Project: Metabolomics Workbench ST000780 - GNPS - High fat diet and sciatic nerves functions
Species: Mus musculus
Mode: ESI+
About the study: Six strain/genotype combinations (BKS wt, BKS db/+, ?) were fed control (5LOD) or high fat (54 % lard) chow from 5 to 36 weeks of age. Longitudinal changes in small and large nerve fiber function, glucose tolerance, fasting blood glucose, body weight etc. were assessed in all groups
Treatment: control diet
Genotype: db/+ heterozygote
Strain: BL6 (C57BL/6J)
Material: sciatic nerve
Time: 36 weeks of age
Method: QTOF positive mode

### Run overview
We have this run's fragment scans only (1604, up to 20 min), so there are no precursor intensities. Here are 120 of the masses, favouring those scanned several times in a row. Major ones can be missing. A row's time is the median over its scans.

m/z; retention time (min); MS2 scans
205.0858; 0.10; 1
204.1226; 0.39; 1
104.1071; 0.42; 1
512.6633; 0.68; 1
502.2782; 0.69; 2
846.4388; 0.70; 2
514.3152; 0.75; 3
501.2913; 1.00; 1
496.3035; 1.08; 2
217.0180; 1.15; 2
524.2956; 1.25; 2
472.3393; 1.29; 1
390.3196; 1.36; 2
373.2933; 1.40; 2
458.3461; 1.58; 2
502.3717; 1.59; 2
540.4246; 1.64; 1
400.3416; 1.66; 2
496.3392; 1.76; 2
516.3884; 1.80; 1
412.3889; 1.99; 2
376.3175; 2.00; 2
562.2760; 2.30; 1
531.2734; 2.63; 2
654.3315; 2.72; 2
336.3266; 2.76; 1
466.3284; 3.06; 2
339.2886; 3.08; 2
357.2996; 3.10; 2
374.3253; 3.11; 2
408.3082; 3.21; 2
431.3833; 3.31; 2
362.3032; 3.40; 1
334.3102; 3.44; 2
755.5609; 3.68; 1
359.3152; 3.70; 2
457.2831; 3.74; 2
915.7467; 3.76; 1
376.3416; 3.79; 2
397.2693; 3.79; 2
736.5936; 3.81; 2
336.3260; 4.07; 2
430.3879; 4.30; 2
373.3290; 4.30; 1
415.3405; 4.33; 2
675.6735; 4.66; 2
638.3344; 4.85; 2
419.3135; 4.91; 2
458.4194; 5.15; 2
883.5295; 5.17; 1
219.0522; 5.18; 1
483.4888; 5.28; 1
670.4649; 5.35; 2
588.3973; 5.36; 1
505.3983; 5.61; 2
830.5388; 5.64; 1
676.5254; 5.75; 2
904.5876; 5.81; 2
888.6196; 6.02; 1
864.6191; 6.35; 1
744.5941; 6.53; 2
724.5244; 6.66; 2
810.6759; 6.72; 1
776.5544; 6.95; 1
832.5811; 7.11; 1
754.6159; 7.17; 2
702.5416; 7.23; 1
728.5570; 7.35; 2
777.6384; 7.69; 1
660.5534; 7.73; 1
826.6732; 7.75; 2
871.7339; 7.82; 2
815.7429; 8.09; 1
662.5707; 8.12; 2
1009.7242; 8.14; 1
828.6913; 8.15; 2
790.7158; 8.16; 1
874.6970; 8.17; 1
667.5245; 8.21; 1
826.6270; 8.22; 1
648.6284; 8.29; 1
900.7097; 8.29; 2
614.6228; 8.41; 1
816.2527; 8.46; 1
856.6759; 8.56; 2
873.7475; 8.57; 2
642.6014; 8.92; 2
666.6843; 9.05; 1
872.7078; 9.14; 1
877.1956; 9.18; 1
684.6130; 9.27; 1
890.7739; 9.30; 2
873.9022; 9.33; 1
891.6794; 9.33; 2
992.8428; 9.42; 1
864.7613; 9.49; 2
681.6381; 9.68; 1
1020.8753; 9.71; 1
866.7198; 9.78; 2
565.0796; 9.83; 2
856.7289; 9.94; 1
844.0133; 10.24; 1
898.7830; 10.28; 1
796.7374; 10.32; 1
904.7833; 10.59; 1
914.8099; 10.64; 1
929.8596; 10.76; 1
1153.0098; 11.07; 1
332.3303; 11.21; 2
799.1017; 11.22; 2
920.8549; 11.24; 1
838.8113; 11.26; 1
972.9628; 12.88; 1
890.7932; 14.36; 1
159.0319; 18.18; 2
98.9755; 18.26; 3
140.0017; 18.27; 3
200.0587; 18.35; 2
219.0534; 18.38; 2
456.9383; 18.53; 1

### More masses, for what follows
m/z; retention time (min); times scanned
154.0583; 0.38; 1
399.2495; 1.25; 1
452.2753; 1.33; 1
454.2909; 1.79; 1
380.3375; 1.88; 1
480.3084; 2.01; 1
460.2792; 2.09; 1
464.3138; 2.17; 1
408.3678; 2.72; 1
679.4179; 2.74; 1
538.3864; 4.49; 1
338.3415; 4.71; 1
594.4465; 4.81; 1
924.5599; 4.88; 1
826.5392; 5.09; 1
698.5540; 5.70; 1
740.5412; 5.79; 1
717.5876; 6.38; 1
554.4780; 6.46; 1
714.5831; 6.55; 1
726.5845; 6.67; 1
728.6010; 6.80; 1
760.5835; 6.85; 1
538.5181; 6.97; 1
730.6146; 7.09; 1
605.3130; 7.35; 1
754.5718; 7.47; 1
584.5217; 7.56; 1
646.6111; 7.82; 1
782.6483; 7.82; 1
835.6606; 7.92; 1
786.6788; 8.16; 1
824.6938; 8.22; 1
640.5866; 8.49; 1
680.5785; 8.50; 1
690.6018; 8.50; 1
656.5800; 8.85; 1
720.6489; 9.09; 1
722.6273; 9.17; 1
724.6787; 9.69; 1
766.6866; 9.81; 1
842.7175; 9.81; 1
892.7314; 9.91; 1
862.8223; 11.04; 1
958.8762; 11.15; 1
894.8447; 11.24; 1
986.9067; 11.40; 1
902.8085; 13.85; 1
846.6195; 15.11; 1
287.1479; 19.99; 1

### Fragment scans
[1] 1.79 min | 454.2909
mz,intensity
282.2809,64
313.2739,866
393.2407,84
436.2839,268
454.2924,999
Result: Lipid: LPE 16:0 (C21H44NO7P, [M+H]+).
Assigned peaks:
- 282.2809 C18H36NO+
- 313.2739 C19H37O3+
- 393.2407 C19H38O6P+ (loss of C2H7NO)
- 436.2839 C21H43NO6P+ (loss of H2O)
- 454.2924 precursor

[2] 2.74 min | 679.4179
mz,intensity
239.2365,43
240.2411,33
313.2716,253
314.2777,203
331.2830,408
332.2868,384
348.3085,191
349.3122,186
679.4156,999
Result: Tentatively CC(C)(C)c1cc(CCC(=O)OCC(CO)(CO)COC(=O)CCc2cc(C(C)(C)C)c(O)c(C(C)(C)C)c2)cc(C(C)(C)C)c1O (C39H60O8, [M+Na]+). Estimated probability 0.68. Class: Benzene and substituted derivatives. This ion alone may not settle the call.
Assigned peaks:
- 239.2365 C16H31O+
- 313.2716 C19H37O3+
- 331.2830 C19H39O4+
- 349.3122 C23H41O2+
- 679.4156 precursor

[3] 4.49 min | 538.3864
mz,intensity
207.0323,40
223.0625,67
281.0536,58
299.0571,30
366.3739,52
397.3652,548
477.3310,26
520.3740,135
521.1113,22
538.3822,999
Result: [M+H]+ of LPE 22:0, C27H56NO7P (rule-based lipid annotation).
Assigned peaks:
- 366.3739 C24H48NO+
- 397.3652 C25H49O3+
- 477.3310 C25H50O6P+ (loss of C2H7NO)
- 520.3740 C27H55NO6P+ (loss of H2O)
- 538.3822 precursor

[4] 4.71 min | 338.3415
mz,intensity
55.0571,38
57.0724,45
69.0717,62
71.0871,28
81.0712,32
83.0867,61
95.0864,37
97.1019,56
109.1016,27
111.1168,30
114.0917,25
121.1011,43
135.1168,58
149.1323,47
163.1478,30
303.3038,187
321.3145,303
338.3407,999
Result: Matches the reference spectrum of FA 22:1 amide: C22H43NO, ion [M+H]+. Compound class: fatty acid amide.
Assigned peaks:
- 81.0712 C6H9+
- 83.0867 C6H11+
- 95.0864 C7H11+
- 97.1019 C7H13+
- 109.1016 C8H13+
- 111.1168 C8H15+
- 114.0917 C6H12NO+
- 121.1011 C9H13+
- 135.1168 C10H15+
- 149.1323 C11H17+
- 163.1478 C12H19+
- 303.3038 C22H39+ (loss of H2O + NH3)
- 321.3145 C22H41O+ (loss of NH3)
- 338.3407 precursor

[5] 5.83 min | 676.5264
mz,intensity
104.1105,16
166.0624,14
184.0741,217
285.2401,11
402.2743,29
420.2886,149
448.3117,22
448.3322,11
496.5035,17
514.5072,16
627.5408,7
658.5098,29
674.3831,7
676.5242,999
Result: Lipid: PC O-29:1 (C37H74NO7P, [M+H]+).
Assigned peaks:
- 166.0624 C5H13NO3P+
- 184.0741 C5H15NO4P+
- 402.2743 C21H41NO4P+
- 420.2886 C21H43NO5P+
- 676.5242 precursor

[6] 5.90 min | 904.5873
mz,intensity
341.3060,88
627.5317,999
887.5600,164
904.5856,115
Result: Lipid: PI 38:4 (C47H83O13P, [M+NH4]+).
Assigned peaks:
- 341.3060 C21H41O3+
- 887.5600 C47H84O13P+ (loss of NH3)
- 904.5856 precursor

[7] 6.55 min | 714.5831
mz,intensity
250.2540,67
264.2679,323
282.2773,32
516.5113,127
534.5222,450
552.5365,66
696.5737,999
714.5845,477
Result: Level 3: HexCer 18:1;O2/17:0 | C41H79NO8 | [M+H]+.
Assigned peaks:
- 250.2540 C17H32N+
- 264.2679 C18H34N+
- 516.5113 C35H66NO+
- 534.5222 C35H68NO2+
- 552.5365 C35H70NO3+
- 696.5737 C41H78NO7+ (loss of H2O)
- 714.5845 precursor

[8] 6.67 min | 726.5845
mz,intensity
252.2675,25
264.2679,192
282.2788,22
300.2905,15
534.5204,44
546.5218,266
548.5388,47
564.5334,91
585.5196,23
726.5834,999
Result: Fragments are those of a hexosylceramide. Mass fits HexCer 18:1;O2/18:1, C42H79NO8, as [M+H]+. Double-bond positions are not determined.
Assigned peaks:
- 252.2675 C17H34N+
- 264.2679 C18H34N+
- 282.2788 C18H36NO+
- 300.2905 C18H38NO2+
- 534.5204 C39H66+•
- 546.5218 C36H68NO2+
- 548.5388 C36H70NO2+
- 564.5334 C36H70NO3+
- 726.5834 precursor

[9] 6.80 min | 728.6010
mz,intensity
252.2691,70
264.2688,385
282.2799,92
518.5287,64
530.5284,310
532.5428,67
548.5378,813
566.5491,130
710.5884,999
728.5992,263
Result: HexCer 18:1;O2/18:0, C42H81NO8, [M+H]+; hexosylceramide by its class-specific fragments. Double-bond positions are not determined.
Assigned peaks:
- 252.2691 C17H34N+
- 264.2688 C18H34N+
- 282.2799 C18H36NO+
- 518.5287 C35H68NO+
- 530.5284 C36H68NO+
- 532.5428 C36H70NO+
- 548.5378 C36H70NO2+
- 566.5491 C36H72NO3+
- 710.5884 C42H80NO7+ (loss of H2O)
- 728.5992 precursor

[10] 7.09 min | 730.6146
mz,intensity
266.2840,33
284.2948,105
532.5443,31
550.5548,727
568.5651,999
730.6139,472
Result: Likely the lipid HexCer 36:0;O2 (C42H83NO8, [M+H]+). Estimated probability 0.81.
Assigned peaks:
- 284.2948 C18H38NO+
- 550.5548 C36H72NO2+
- 568.5651 C36H74NO3+
- 730.6139 precursor

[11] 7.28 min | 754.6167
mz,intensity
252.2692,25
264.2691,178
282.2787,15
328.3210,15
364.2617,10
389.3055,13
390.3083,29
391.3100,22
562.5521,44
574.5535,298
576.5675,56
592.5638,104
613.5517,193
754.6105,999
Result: [M+H]+ of HexCer 18:1;O2/20:1, C44H83NO8 (rule-based lipid annotation).
Assigned peaks:
- 252.2692 C17H34N+
- 264.2691 C18H34N+
- 282.2787 C18H36NO+
- 328.3210 C20H42NO2+
- 389.3055 C25H41O3+
- 562.5521 C37H72NO2+
- 574.5535 C38H72NO2+
- 576.5675 C38H74NO2+
- 592.5638 C38H74NO3+
- 613.5517 C41H73O3+

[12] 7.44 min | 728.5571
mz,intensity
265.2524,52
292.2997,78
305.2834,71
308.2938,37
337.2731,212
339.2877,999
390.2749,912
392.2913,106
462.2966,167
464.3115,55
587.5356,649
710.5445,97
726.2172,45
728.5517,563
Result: Level 3: C41H78NO7P | [M+H]+ | PE O-36:3 or isomer. Belongs to ether phosphatidylethanolamine.
Assigned peaks:
- 265.2524 C18H33O+
- 292.2997 C20H38N+
- 305.2834 C21H37O+
- 308.2938 C20H38NO+
- 339.2877 C21H39O3+
- 390.2749 C20H41NO4P+
- 462.2966 C23H45NO6P+
- 464.3115 C23H47NO6P+
- 710.5445 C41H77NO6P+ (loss of H2O)
- 728.5517 precursor

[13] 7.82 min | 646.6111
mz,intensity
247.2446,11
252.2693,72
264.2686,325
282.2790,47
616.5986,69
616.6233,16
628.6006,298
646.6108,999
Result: The fragments point to ceramide: Cer 18:1;O2/24:2, C42H79NO3, [M+H]+. Double-bond positions are not determined.
Assigned peaks:
- 252.2693 C17H34N+
- 264.2686 C18H34N+
- 282.2790 C18H36NO+
- 616.5986 C41H78NO2+ (loss of CH2O)
- 628.6006 C42H78NO2+ (loss of H2O)
- 646.6108 precursor

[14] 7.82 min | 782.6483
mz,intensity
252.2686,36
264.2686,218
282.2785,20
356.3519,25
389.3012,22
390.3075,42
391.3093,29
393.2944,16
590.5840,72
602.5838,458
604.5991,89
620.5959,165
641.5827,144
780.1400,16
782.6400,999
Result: hexosylceramide; HexCer 18:1;O2/22:1; C46H87NO8; [M+H]+.
Assigned peaks:
- 252.2686 C17H34N+
- 264.2686 C18H34N+
- 282.2785 C18H36NO+
- 356.3519 C22H46NO2+
- 590.5840 C39H76NO2+
- 602.5838 C40H76NO2+
- 604.5991 C40H78NO2+
- 620.5959 C40H78NO3+
- 641.5827 C43H77O3+

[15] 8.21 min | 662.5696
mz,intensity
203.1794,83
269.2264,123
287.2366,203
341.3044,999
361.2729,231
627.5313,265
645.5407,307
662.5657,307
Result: [M+NH4]+ of DG 18:0_20:4, C41H72O5 (rule-based lipid annotation).
Assigned peaks:
- 203.1794 C15H23+
- 269.2264 C20H29+
- 287.2366 C20H31O+
- 341.3044 C21H41O3+
- 361.2729 C23H37O3+
- 627.5313 C41H71O4+ (loss of H2O + NH3)
- 645.5407 C41H73O5+ (loss of NH3)
- 662.5657 precursor

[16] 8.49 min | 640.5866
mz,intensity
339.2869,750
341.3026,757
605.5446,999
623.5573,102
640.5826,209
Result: [M+NH4]+ of DG 18:0_18:1, C39H74O5 (rule-based lipid annotation).
Assigned peaks:
- 339.2869 C21H39O3+
- 341.3026 C21H41O3+
- 623.5573 C39H75O5+ (loss of NH3)
- 640.5826 precursor

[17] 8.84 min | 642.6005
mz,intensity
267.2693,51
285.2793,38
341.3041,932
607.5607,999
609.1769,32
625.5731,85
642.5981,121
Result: Fragments are those of a diacylglycerol. Mass fits DG 18:0_18:0, C39H76O5, as [M+NH4]+.
Assigned peaks:
- 267.2693 C18H35O+
- 341.3041 C21H41O3+
- 625.5731 C39H77O5+ (loss of NH3)
- 642.5981 precursor

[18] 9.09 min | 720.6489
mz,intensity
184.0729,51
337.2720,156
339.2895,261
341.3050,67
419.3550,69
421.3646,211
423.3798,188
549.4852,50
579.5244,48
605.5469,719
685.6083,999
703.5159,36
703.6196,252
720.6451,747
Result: Fragments are those of a diacylglycerol. Mass fits DG 42:3, C45H82O5, as [M+NH4]+.
Assigned peaks:
- 337.2720 C21H37O3+
- 339.2895 C21H39O3+
- 341.3050 C21H41O3+
- 419.3550 C27H47O3+
- 421.3646 C27H49O3+
- 549.4852 C35H65O4+
- 605.5469 C39H73O4+
- 685.6083 C45H81O4+ (loss of H2O + NH3)
- 703.6196 C45H83O5+ (loss of NH3)
- 720.6451 precursor

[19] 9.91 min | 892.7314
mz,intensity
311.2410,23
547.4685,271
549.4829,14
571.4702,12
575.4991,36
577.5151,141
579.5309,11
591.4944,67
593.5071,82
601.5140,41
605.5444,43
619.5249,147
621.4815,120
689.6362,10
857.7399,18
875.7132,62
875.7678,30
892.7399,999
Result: Lipid: TG 54:8 (C57H94O6, [M+NH4]+).
Assigned peaks:
- 547.4685 C35H63O4+
- 571.4702 C37H63O4+
- 577.5151 C37H69O4+
- 579.5309 C37H71O4+
- 591.4944 C37H67O5+
- 875.7132 C57H95O6+ (loss of NH3)
- 892.7399 precursor

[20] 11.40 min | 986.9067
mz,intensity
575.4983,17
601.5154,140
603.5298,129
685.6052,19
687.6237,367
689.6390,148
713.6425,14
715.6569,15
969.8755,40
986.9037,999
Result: triacylglycerol; TG 60:3; C63H116O6; [M+NH4]+.
Assigned peaks:
- 601.5154 C39H69O4+
- 687.6237 C45H83O4+
- 715.6569 C47H87O4+
- 986.9037 precursor

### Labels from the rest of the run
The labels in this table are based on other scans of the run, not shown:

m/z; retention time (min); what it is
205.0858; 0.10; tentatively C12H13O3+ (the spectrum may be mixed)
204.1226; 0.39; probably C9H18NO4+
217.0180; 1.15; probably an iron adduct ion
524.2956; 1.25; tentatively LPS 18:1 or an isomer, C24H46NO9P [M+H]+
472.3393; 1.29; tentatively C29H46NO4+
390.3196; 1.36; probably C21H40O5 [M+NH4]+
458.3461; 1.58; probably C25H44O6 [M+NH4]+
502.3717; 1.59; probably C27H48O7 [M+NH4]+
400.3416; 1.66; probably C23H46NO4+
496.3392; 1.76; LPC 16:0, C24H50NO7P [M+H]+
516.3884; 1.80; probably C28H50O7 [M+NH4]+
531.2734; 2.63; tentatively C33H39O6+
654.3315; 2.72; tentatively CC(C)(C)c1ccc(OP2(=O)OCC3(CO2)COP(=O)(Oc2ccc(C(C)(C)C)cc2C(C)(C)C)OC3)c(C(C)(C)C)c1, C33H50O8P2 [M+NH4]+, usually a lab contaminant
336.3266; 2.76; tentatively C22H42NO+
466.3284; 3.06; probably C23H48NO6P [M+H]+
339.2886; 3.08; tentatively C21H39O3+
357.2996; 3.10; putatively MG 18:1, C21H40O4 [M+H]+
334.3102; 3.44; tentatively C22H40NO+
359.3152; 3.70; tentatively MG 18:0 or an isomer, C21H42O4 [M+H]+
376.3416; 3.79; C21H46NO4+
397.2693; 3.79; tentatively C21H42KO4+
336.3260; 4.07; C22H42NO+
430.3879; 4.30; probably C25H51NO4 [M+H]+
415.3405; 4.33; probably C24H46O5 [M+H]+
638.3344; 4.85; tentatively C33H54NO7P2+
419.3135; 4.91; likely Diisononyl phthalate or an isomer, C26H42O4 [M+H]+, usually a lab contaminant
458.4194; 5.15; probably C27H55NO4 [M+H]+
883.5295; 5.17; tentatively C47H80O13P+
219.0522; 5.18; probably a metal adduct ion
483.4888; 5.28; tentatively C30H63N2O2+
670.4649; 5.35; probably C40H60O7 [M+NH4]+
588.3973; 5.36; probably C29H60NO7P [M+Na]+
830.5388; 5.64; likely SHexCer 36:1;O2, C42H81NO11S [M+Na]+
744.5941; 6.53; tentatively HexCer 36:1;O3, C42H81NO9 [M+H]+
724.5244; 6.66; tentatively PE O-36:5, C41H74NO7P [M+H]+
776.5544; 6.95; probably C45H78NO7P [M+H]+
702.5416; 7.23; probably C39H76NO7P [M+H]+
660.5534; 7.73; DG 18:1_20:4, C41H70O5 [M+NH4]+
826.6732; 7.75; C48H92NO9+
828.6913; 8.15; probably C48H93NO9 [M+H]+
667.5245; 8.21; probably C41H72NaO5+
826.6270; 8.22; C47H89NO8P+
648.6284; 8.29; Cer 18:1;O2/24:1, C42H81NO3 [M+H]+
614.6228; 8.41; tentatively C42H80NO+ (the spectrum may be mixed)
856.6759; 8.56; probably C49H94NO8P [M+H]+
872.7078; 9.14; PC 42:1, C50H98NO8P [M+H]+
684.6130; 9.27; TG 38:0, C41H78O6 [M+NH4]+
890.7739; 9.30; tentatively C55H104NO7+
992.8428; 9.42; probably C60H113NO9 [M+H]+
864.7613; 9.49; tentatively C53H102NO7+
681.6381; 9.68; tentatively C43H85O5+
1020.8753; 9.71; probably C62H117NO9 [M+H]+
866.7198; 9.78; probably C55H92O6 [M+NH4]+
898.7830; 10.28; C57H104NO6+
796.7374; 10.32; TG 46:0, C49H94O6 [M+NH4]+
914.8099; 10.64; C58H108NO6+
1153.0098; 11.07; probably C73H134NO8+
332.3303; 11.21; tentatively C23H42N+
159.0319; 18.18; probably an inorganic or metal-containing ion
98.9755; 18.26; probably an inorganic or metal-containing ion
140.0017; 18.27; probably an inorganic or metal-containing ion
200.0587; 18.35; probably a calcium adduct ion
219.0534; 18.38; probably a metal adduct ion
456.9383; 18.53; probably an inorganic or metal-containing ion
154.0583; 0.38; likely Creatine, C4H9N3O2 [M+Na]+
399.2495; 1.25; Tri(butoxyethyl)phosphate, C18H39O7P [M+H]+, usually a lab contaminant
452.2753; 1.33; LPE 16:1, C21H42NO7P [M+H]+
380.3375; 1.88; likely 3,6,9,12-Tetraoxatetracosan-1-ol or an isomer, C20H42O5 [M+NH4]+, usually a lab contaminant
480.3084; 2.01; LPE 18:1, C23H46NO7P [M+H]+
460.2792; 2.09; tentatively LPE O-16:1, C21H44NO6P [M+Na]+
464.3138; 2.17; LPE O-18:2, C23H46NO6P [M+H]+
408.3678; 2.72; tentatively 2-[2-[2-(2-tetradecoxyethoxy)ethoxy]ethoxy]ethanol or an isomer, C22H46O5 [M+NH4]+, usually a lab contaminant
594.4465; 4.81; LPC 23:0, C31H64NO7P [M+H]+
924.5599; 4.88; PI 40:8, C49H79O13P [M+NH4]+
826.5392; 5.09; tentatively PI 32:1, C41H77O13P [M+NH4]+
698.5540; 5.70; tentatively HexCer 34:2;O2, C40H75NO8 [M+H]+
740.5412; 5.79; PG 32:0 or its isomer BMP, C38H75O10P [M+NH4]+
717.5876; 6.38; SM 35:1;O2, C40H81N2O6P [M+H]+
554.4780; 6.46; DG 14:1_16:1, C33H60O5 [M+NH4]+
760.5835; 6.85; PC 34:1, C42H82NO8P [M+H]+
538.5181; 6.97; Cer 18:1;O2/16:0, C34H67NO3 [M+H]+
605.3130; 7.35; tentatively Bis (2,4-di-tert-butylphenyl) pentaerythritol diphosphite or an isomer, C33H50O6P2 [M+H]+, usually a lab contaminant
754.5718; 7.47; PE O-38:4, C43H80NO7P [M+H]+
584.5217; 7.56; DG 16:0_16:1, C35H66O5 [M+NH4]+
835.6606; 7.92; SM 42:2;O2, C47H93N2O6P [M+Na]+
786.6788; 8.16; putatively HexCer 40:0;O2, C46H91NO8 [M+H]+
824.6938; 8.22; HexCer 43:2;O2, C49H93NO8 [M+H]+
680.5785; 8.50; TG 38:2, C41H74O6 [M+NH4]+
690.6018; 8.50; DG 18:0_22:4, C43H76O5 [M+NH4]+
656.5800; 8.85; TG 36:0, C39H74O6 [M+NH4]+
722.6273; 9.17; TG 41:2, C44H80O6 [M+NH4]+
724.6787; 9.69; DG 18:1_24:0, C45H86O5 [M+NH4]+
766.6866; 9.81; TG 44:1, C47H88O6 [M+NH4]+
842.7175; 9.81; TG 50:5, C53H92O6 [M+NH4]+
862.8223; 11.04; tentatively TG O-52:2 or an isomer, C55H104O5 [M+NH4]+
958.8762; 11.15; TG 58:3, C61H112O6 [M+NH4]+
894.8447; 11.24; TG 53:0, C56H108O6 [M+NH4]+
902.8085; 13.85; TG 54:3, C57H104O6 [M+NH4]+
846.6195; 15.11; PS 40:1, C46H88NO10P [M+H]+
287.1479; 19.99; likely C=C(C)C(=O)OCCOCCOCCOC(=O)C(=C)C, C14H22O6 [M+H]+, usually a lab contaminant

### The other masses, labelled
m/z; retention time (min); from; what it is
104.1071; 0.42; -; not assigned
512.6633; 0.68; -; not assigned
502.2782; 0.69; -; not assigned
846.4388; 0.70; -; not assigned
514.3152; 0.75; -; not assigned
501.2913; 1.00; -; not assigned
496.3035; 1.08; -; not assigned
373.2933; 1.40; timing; probably [M+H]+ of the molecule that gives 390.3196 (C21H40O5)
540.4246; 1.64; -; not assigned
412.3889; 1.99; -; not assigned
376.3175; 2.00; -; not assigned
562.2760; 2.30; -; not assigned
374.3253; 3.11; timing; probably [M+NH4]+ of the molecule that gives 357.2996 (putatively MG 18:1)
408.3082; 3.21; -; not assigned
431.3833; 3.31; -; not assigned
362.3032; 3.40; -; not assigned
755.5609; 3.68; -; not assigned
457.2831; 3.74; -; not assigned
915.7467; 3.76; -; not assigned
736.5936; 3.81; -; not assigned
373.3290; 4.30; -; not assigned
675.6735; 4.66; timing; probably [2M+H]+ of the molecule that gives 338.3415 (putatively FA 22:1 amide), usually a lab contaminant
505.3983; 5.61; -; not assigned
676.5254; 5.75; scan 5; PC O-29:1, C37H74NO7P [M+H]+
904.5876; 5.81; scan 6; PI 38:4, C47H83O13P [M+NH4]+
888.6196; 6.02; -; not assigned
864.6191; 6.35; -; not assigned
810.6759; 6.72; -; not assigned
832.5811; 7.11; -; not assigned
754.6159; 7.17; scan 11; HexCer 18:1;O2/20:1, C44H83NO8 [M+H]+
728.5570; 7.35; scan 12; tentatively PE O-36:3 or an isomer, C41H78NO7P [M+H]+
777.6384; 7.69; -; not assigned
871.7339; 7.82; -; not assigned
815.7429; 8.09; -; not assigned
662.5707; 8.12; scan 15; DG 18:0_20:4, C41H72O5 [M+NH4]+
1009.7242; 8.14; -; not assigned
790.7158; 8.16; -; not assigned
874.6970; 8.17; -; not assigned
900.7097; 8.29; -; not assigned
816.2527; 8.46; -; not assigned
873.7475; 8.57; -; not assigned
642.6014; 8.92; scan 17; DG 18:0_18:0, C39H76O5 [M+NH4]+
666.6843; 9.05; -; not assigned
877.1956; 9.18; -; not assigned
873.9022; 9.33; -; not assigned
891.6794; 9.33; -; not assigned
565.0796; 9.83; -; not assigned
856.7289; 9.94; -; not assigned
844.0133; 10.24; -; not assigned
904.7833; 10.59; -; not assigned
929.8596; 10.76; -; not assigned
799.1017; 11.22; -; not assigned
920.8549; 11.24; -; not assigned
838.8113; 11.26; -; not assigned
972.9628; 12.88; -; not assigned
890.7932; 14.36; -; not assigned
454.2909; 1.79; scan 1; LPE 16:0, C21H44NO7P [M+H]+
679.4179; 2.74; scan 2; tentatively CC(C)(C)c1cc(CCC(=O)OCC(CO)(CO)COC(=O)CCc2cc(C(C)(C)C)c(O)c(C(C)(C)C)c2)cc(C(C)(C)C)c1O, C39H60O8 [M+Na]+, usually a lab contaminant
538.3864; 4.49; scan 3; LPE 22:0, C27H56NO7P [M+H]+
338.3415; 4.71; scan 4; putatively FA 22:1 amide, C22H43NO [M+H]+, usually a lab contaminant
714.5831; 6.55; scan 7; HexCer 18:1;O2/17:0, C41H79NO8 [M+H]+
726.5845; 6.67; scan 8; HexCer 18:1;O2/18:1, C42H79NO8 [M+H]+
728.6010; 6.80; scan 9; HexCer 18:1;O2/18:0, C42H81NO8 [M+H]+
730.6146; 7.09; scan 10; likely HexCer 36:0;O2, C42H83NO8 [M+H]+
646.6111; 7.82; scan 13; Cer 18:1;O2/24:2, C42H79NO3 [M+H]+
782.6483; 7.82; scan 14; HexCer 18:1;O2/22:1, C46H87NO8 [M+H]+
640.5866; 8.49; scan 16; DG 18:0_18:1, C39H74O5 [M+NH4]+
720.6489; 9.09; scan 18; DG 42:3, C45H82O5 [M+NH4]+
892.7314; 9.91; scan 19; TG 54:8, C57H94O6 [M+NH4]+
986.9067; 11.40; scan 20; TG 60:3, C63H116O6 [M+NH4]+

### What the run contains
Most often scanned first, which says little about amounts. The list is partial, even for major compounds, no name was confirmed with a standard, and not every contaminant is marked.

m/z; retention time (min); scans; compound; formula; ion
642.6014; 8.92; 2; DG 18:0_18:0; C39H76O5; [M+NH4]+
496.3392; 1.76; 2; LPC 16:0; C24H50NO7P; [M+H]+
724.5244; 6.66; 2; tentatively PE O-36:5; C41H74NO7P; [M+H]+
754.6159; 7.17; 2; HexCer 18:1;O2/20:1; C44H83NO8; [M+H]+
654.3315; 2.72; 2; tentatively CC(C)(C)c1ccc(OP2(=O)OCC3(CO2)COP(=O)(Oc2ccc(C(C)(C)C)cc2C(C)(C)C)OC3)c(C(C)(C)C)c1, usually a lab contaminant; C33H50O8P2; [M+NH4]+
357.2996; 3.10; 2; putatively MG 18:1; C21H40O4; [M+H]+
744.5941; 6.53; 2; tentatively HexCer 36:1;O3; C42H81NO9; [M+H]+
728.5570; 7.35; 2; tentatively PE O-36:3 or an isomer; C41H78NO7P; [M+H]+
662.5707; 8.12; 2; DG 18:0_20:4; C41H72O5; [M+NH4]+
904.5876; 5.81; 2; PI 38:4; C47H83O13P; [M+NH4]+
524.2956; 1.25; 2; tentatively LPS 18:1 or an isomer; C24H46NO9P; [M+H]+
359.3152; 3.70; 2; tentatively MG 18:0 or an isomer; C21H42O4; [M+H]+
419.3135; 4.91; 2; likely Diisononyl phthalate or an isomer, usually a lab contaminant; C26H42O4; [M+H]+
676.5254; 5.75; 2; PC O-29:1; C37H74NO7P; [M+H]+
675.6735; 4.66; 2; putatively FA 22:1 amide, usually a lab contaminant; C22H43NO; probably [2M+H]+
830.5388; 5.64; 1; likely SHexCer 36:1;O2; C42H81NO11S; [M+Na]+
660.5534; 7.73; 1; DG 18:1_20:4; C41H70O5; [M+NH4]+
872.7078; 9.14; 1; PC 42:1; C50H98NO8P; [M+H]+
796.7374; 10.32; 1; TG 46:0; C49H94O6; [M+NH4]+
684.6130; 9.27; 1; TG 38:0; C41H78O6; [M+NH4]+
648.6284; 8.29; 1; Cer 18:1;O2/24:1; C42H81NO3; [M+H]+
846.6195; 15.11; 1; PS 40:1; C46H88NO10P; [M+H]+
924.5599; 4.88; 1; PI 40:8; C49H79O13P; [M+NH4]+
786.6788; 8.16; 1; putatively HexCer 40:0;O2; C46H91NO8; [M+H]+
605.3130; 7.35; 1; tentatively Bis (2,4-di-tert-butylphenyl) pentaerythritol diphosphite or an isomer, usually a lab contaminant; C33H50O6P2; [M+H]+
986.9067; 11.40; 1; TG 60:3; C63H116O6; [M+NH4]+
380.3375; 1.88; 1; likely 3,6,9,12-Tetraoxatetracosan-1-ol or an isomer, usually a lab contaminant; C20H42O5; [M+NH4]+
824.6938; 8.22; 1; HexCer 43:2;O2; C49H93NO8; [M+H]+
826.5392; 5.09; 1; tentatively PI 32:1; C41H77O13P; [M+NH4]+
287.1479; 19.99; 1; likely C=C(C)C(=O)OCCOCCOCCOC(=O)C(=C)C, usually a lab contaminant; C14H22O6; [M+H]+
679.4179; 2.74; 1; tentatively CC(C)(C)c1cc(CCC(=O)OCC(CO)(CO)COC(=O)CCc2cc(C(C)(C)C)c(O)c(C(C)(C)C)c2)cc(C(C)(C)C)c1O, usually a lab contaminant; C39H60O8; [M+Na]+
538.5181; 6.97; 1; Cer 18:1;O2/16:0; C34H67NO3; [M+H]+
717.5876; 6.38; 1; SM 35:1;O2; C40H81N2O6P; [M+H]+
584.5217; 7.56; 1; DG 16:0_16:1; C35H66O5; [M+NH4]+
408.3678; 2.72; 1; tentatively 2-[2-[2-(2-tetradecoxyethoxy)ethoxy]ethoxy]ethanol or an isomer, usually a lab contaminant; C22H46O5; [M+NH4]+
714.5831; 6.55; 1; HexCer 18:1;O2/17:0; C41H79NO8; [M+H]+
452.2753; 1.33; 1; LPE 16:1; C21H42NO7P; [M+H]+
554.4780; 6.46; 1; DG 14:1_16:1; C33H60O5; [M+NH4]+
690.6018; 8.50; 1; DG 18:0_22:4; C43H76O5; [M+NH4]+
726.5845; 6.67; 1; HexCer 18:1;O2/18:1; C42H79NO8; [M+H]+
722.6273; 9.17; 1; TG 41:2; C44H80O6; [M+NH4]+
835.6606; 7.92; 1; SM 42:2;O2; C47H93N2O6P; [M+Na]+
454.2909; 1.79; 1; LPE 16:0; C21H44NO7P; [M+H]+
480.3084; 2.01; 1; LPE 18:1; C23H46NO7P; [M+H]+
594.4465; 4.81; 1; LPC 23:0; C31H64NO7P; [M+H]+
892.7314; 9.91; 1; TG 54:8; C57H94O6; [M+NH4]+
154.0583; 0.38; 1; likely Creatine; C4H9N3O2; [M+Na]+
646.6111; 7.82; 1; Cer 18:1;O2/24:2; C42H79NO3; [M+H]+
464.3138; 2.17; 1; LPE O-18:2; C23H46NO6P; [M+H]+
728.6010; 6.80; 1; HexCer 18:1;O2/18:0; C42H81NO8; [M+H]+
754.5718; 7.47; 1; PE O-38:4; C43H80NO7P; [M+H]+
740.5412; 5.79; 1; PG 32:0 or its isomer BMP; C38H75O10P; [M+NH4]+
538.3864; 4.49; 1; LPE 22:0; C27H56NO7P; [M+H]+
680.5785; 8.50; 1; TG 38:2; C41H74O6; [M+NH4]+
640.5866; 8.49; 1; DG 18:0_18:1; C39H74O5; [M+NH4]+
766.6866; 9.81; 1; TG 44:1; C47H88O6; [M+NH4]+
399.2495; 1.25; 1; Tri(butoxyethyl)phosphate, usually a lab contaminant; C18H39O7P; [M+H]+
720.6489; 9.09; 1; DG 42:3; C45H82O5; [M+NH4]+
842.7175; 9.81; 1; TG 50:5; C53H92O6; [M+NH4]+
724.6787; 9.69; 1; DG 18:1_24:0; C45H86O5; [M+NH4]+
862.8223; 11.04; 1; tentatively TG O-52:2 or an isomer; C55H104O5; [M+NH4]+
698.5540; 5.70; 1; tentatively HexCer 34:2;O2; C40H75NO8; [M+H]+
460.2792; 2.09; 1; tentatively LPE O-16:1; C21H44NO6P; [M+Na]+
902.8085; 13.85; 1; TG 54:3; C57H104O6; [M+NH4]+
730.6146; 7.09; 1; likely HexCer 36:0;O2; C42H83NO8; [M+H]+
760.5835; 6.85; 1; PC 34:1; C42H82NO8P; [M+H]+
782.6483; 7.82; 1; HexCer 18:1;O2/22:1; C46H87NO8; [M+H]+
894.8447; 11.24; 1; TG 53:0; C56H108O6; [M+NH4]+
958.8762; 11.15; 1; TG 58:3; C61H112O6; [M+NH4]+
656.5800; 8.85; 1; TG 36:0; C39H74O6; [M+NH4]+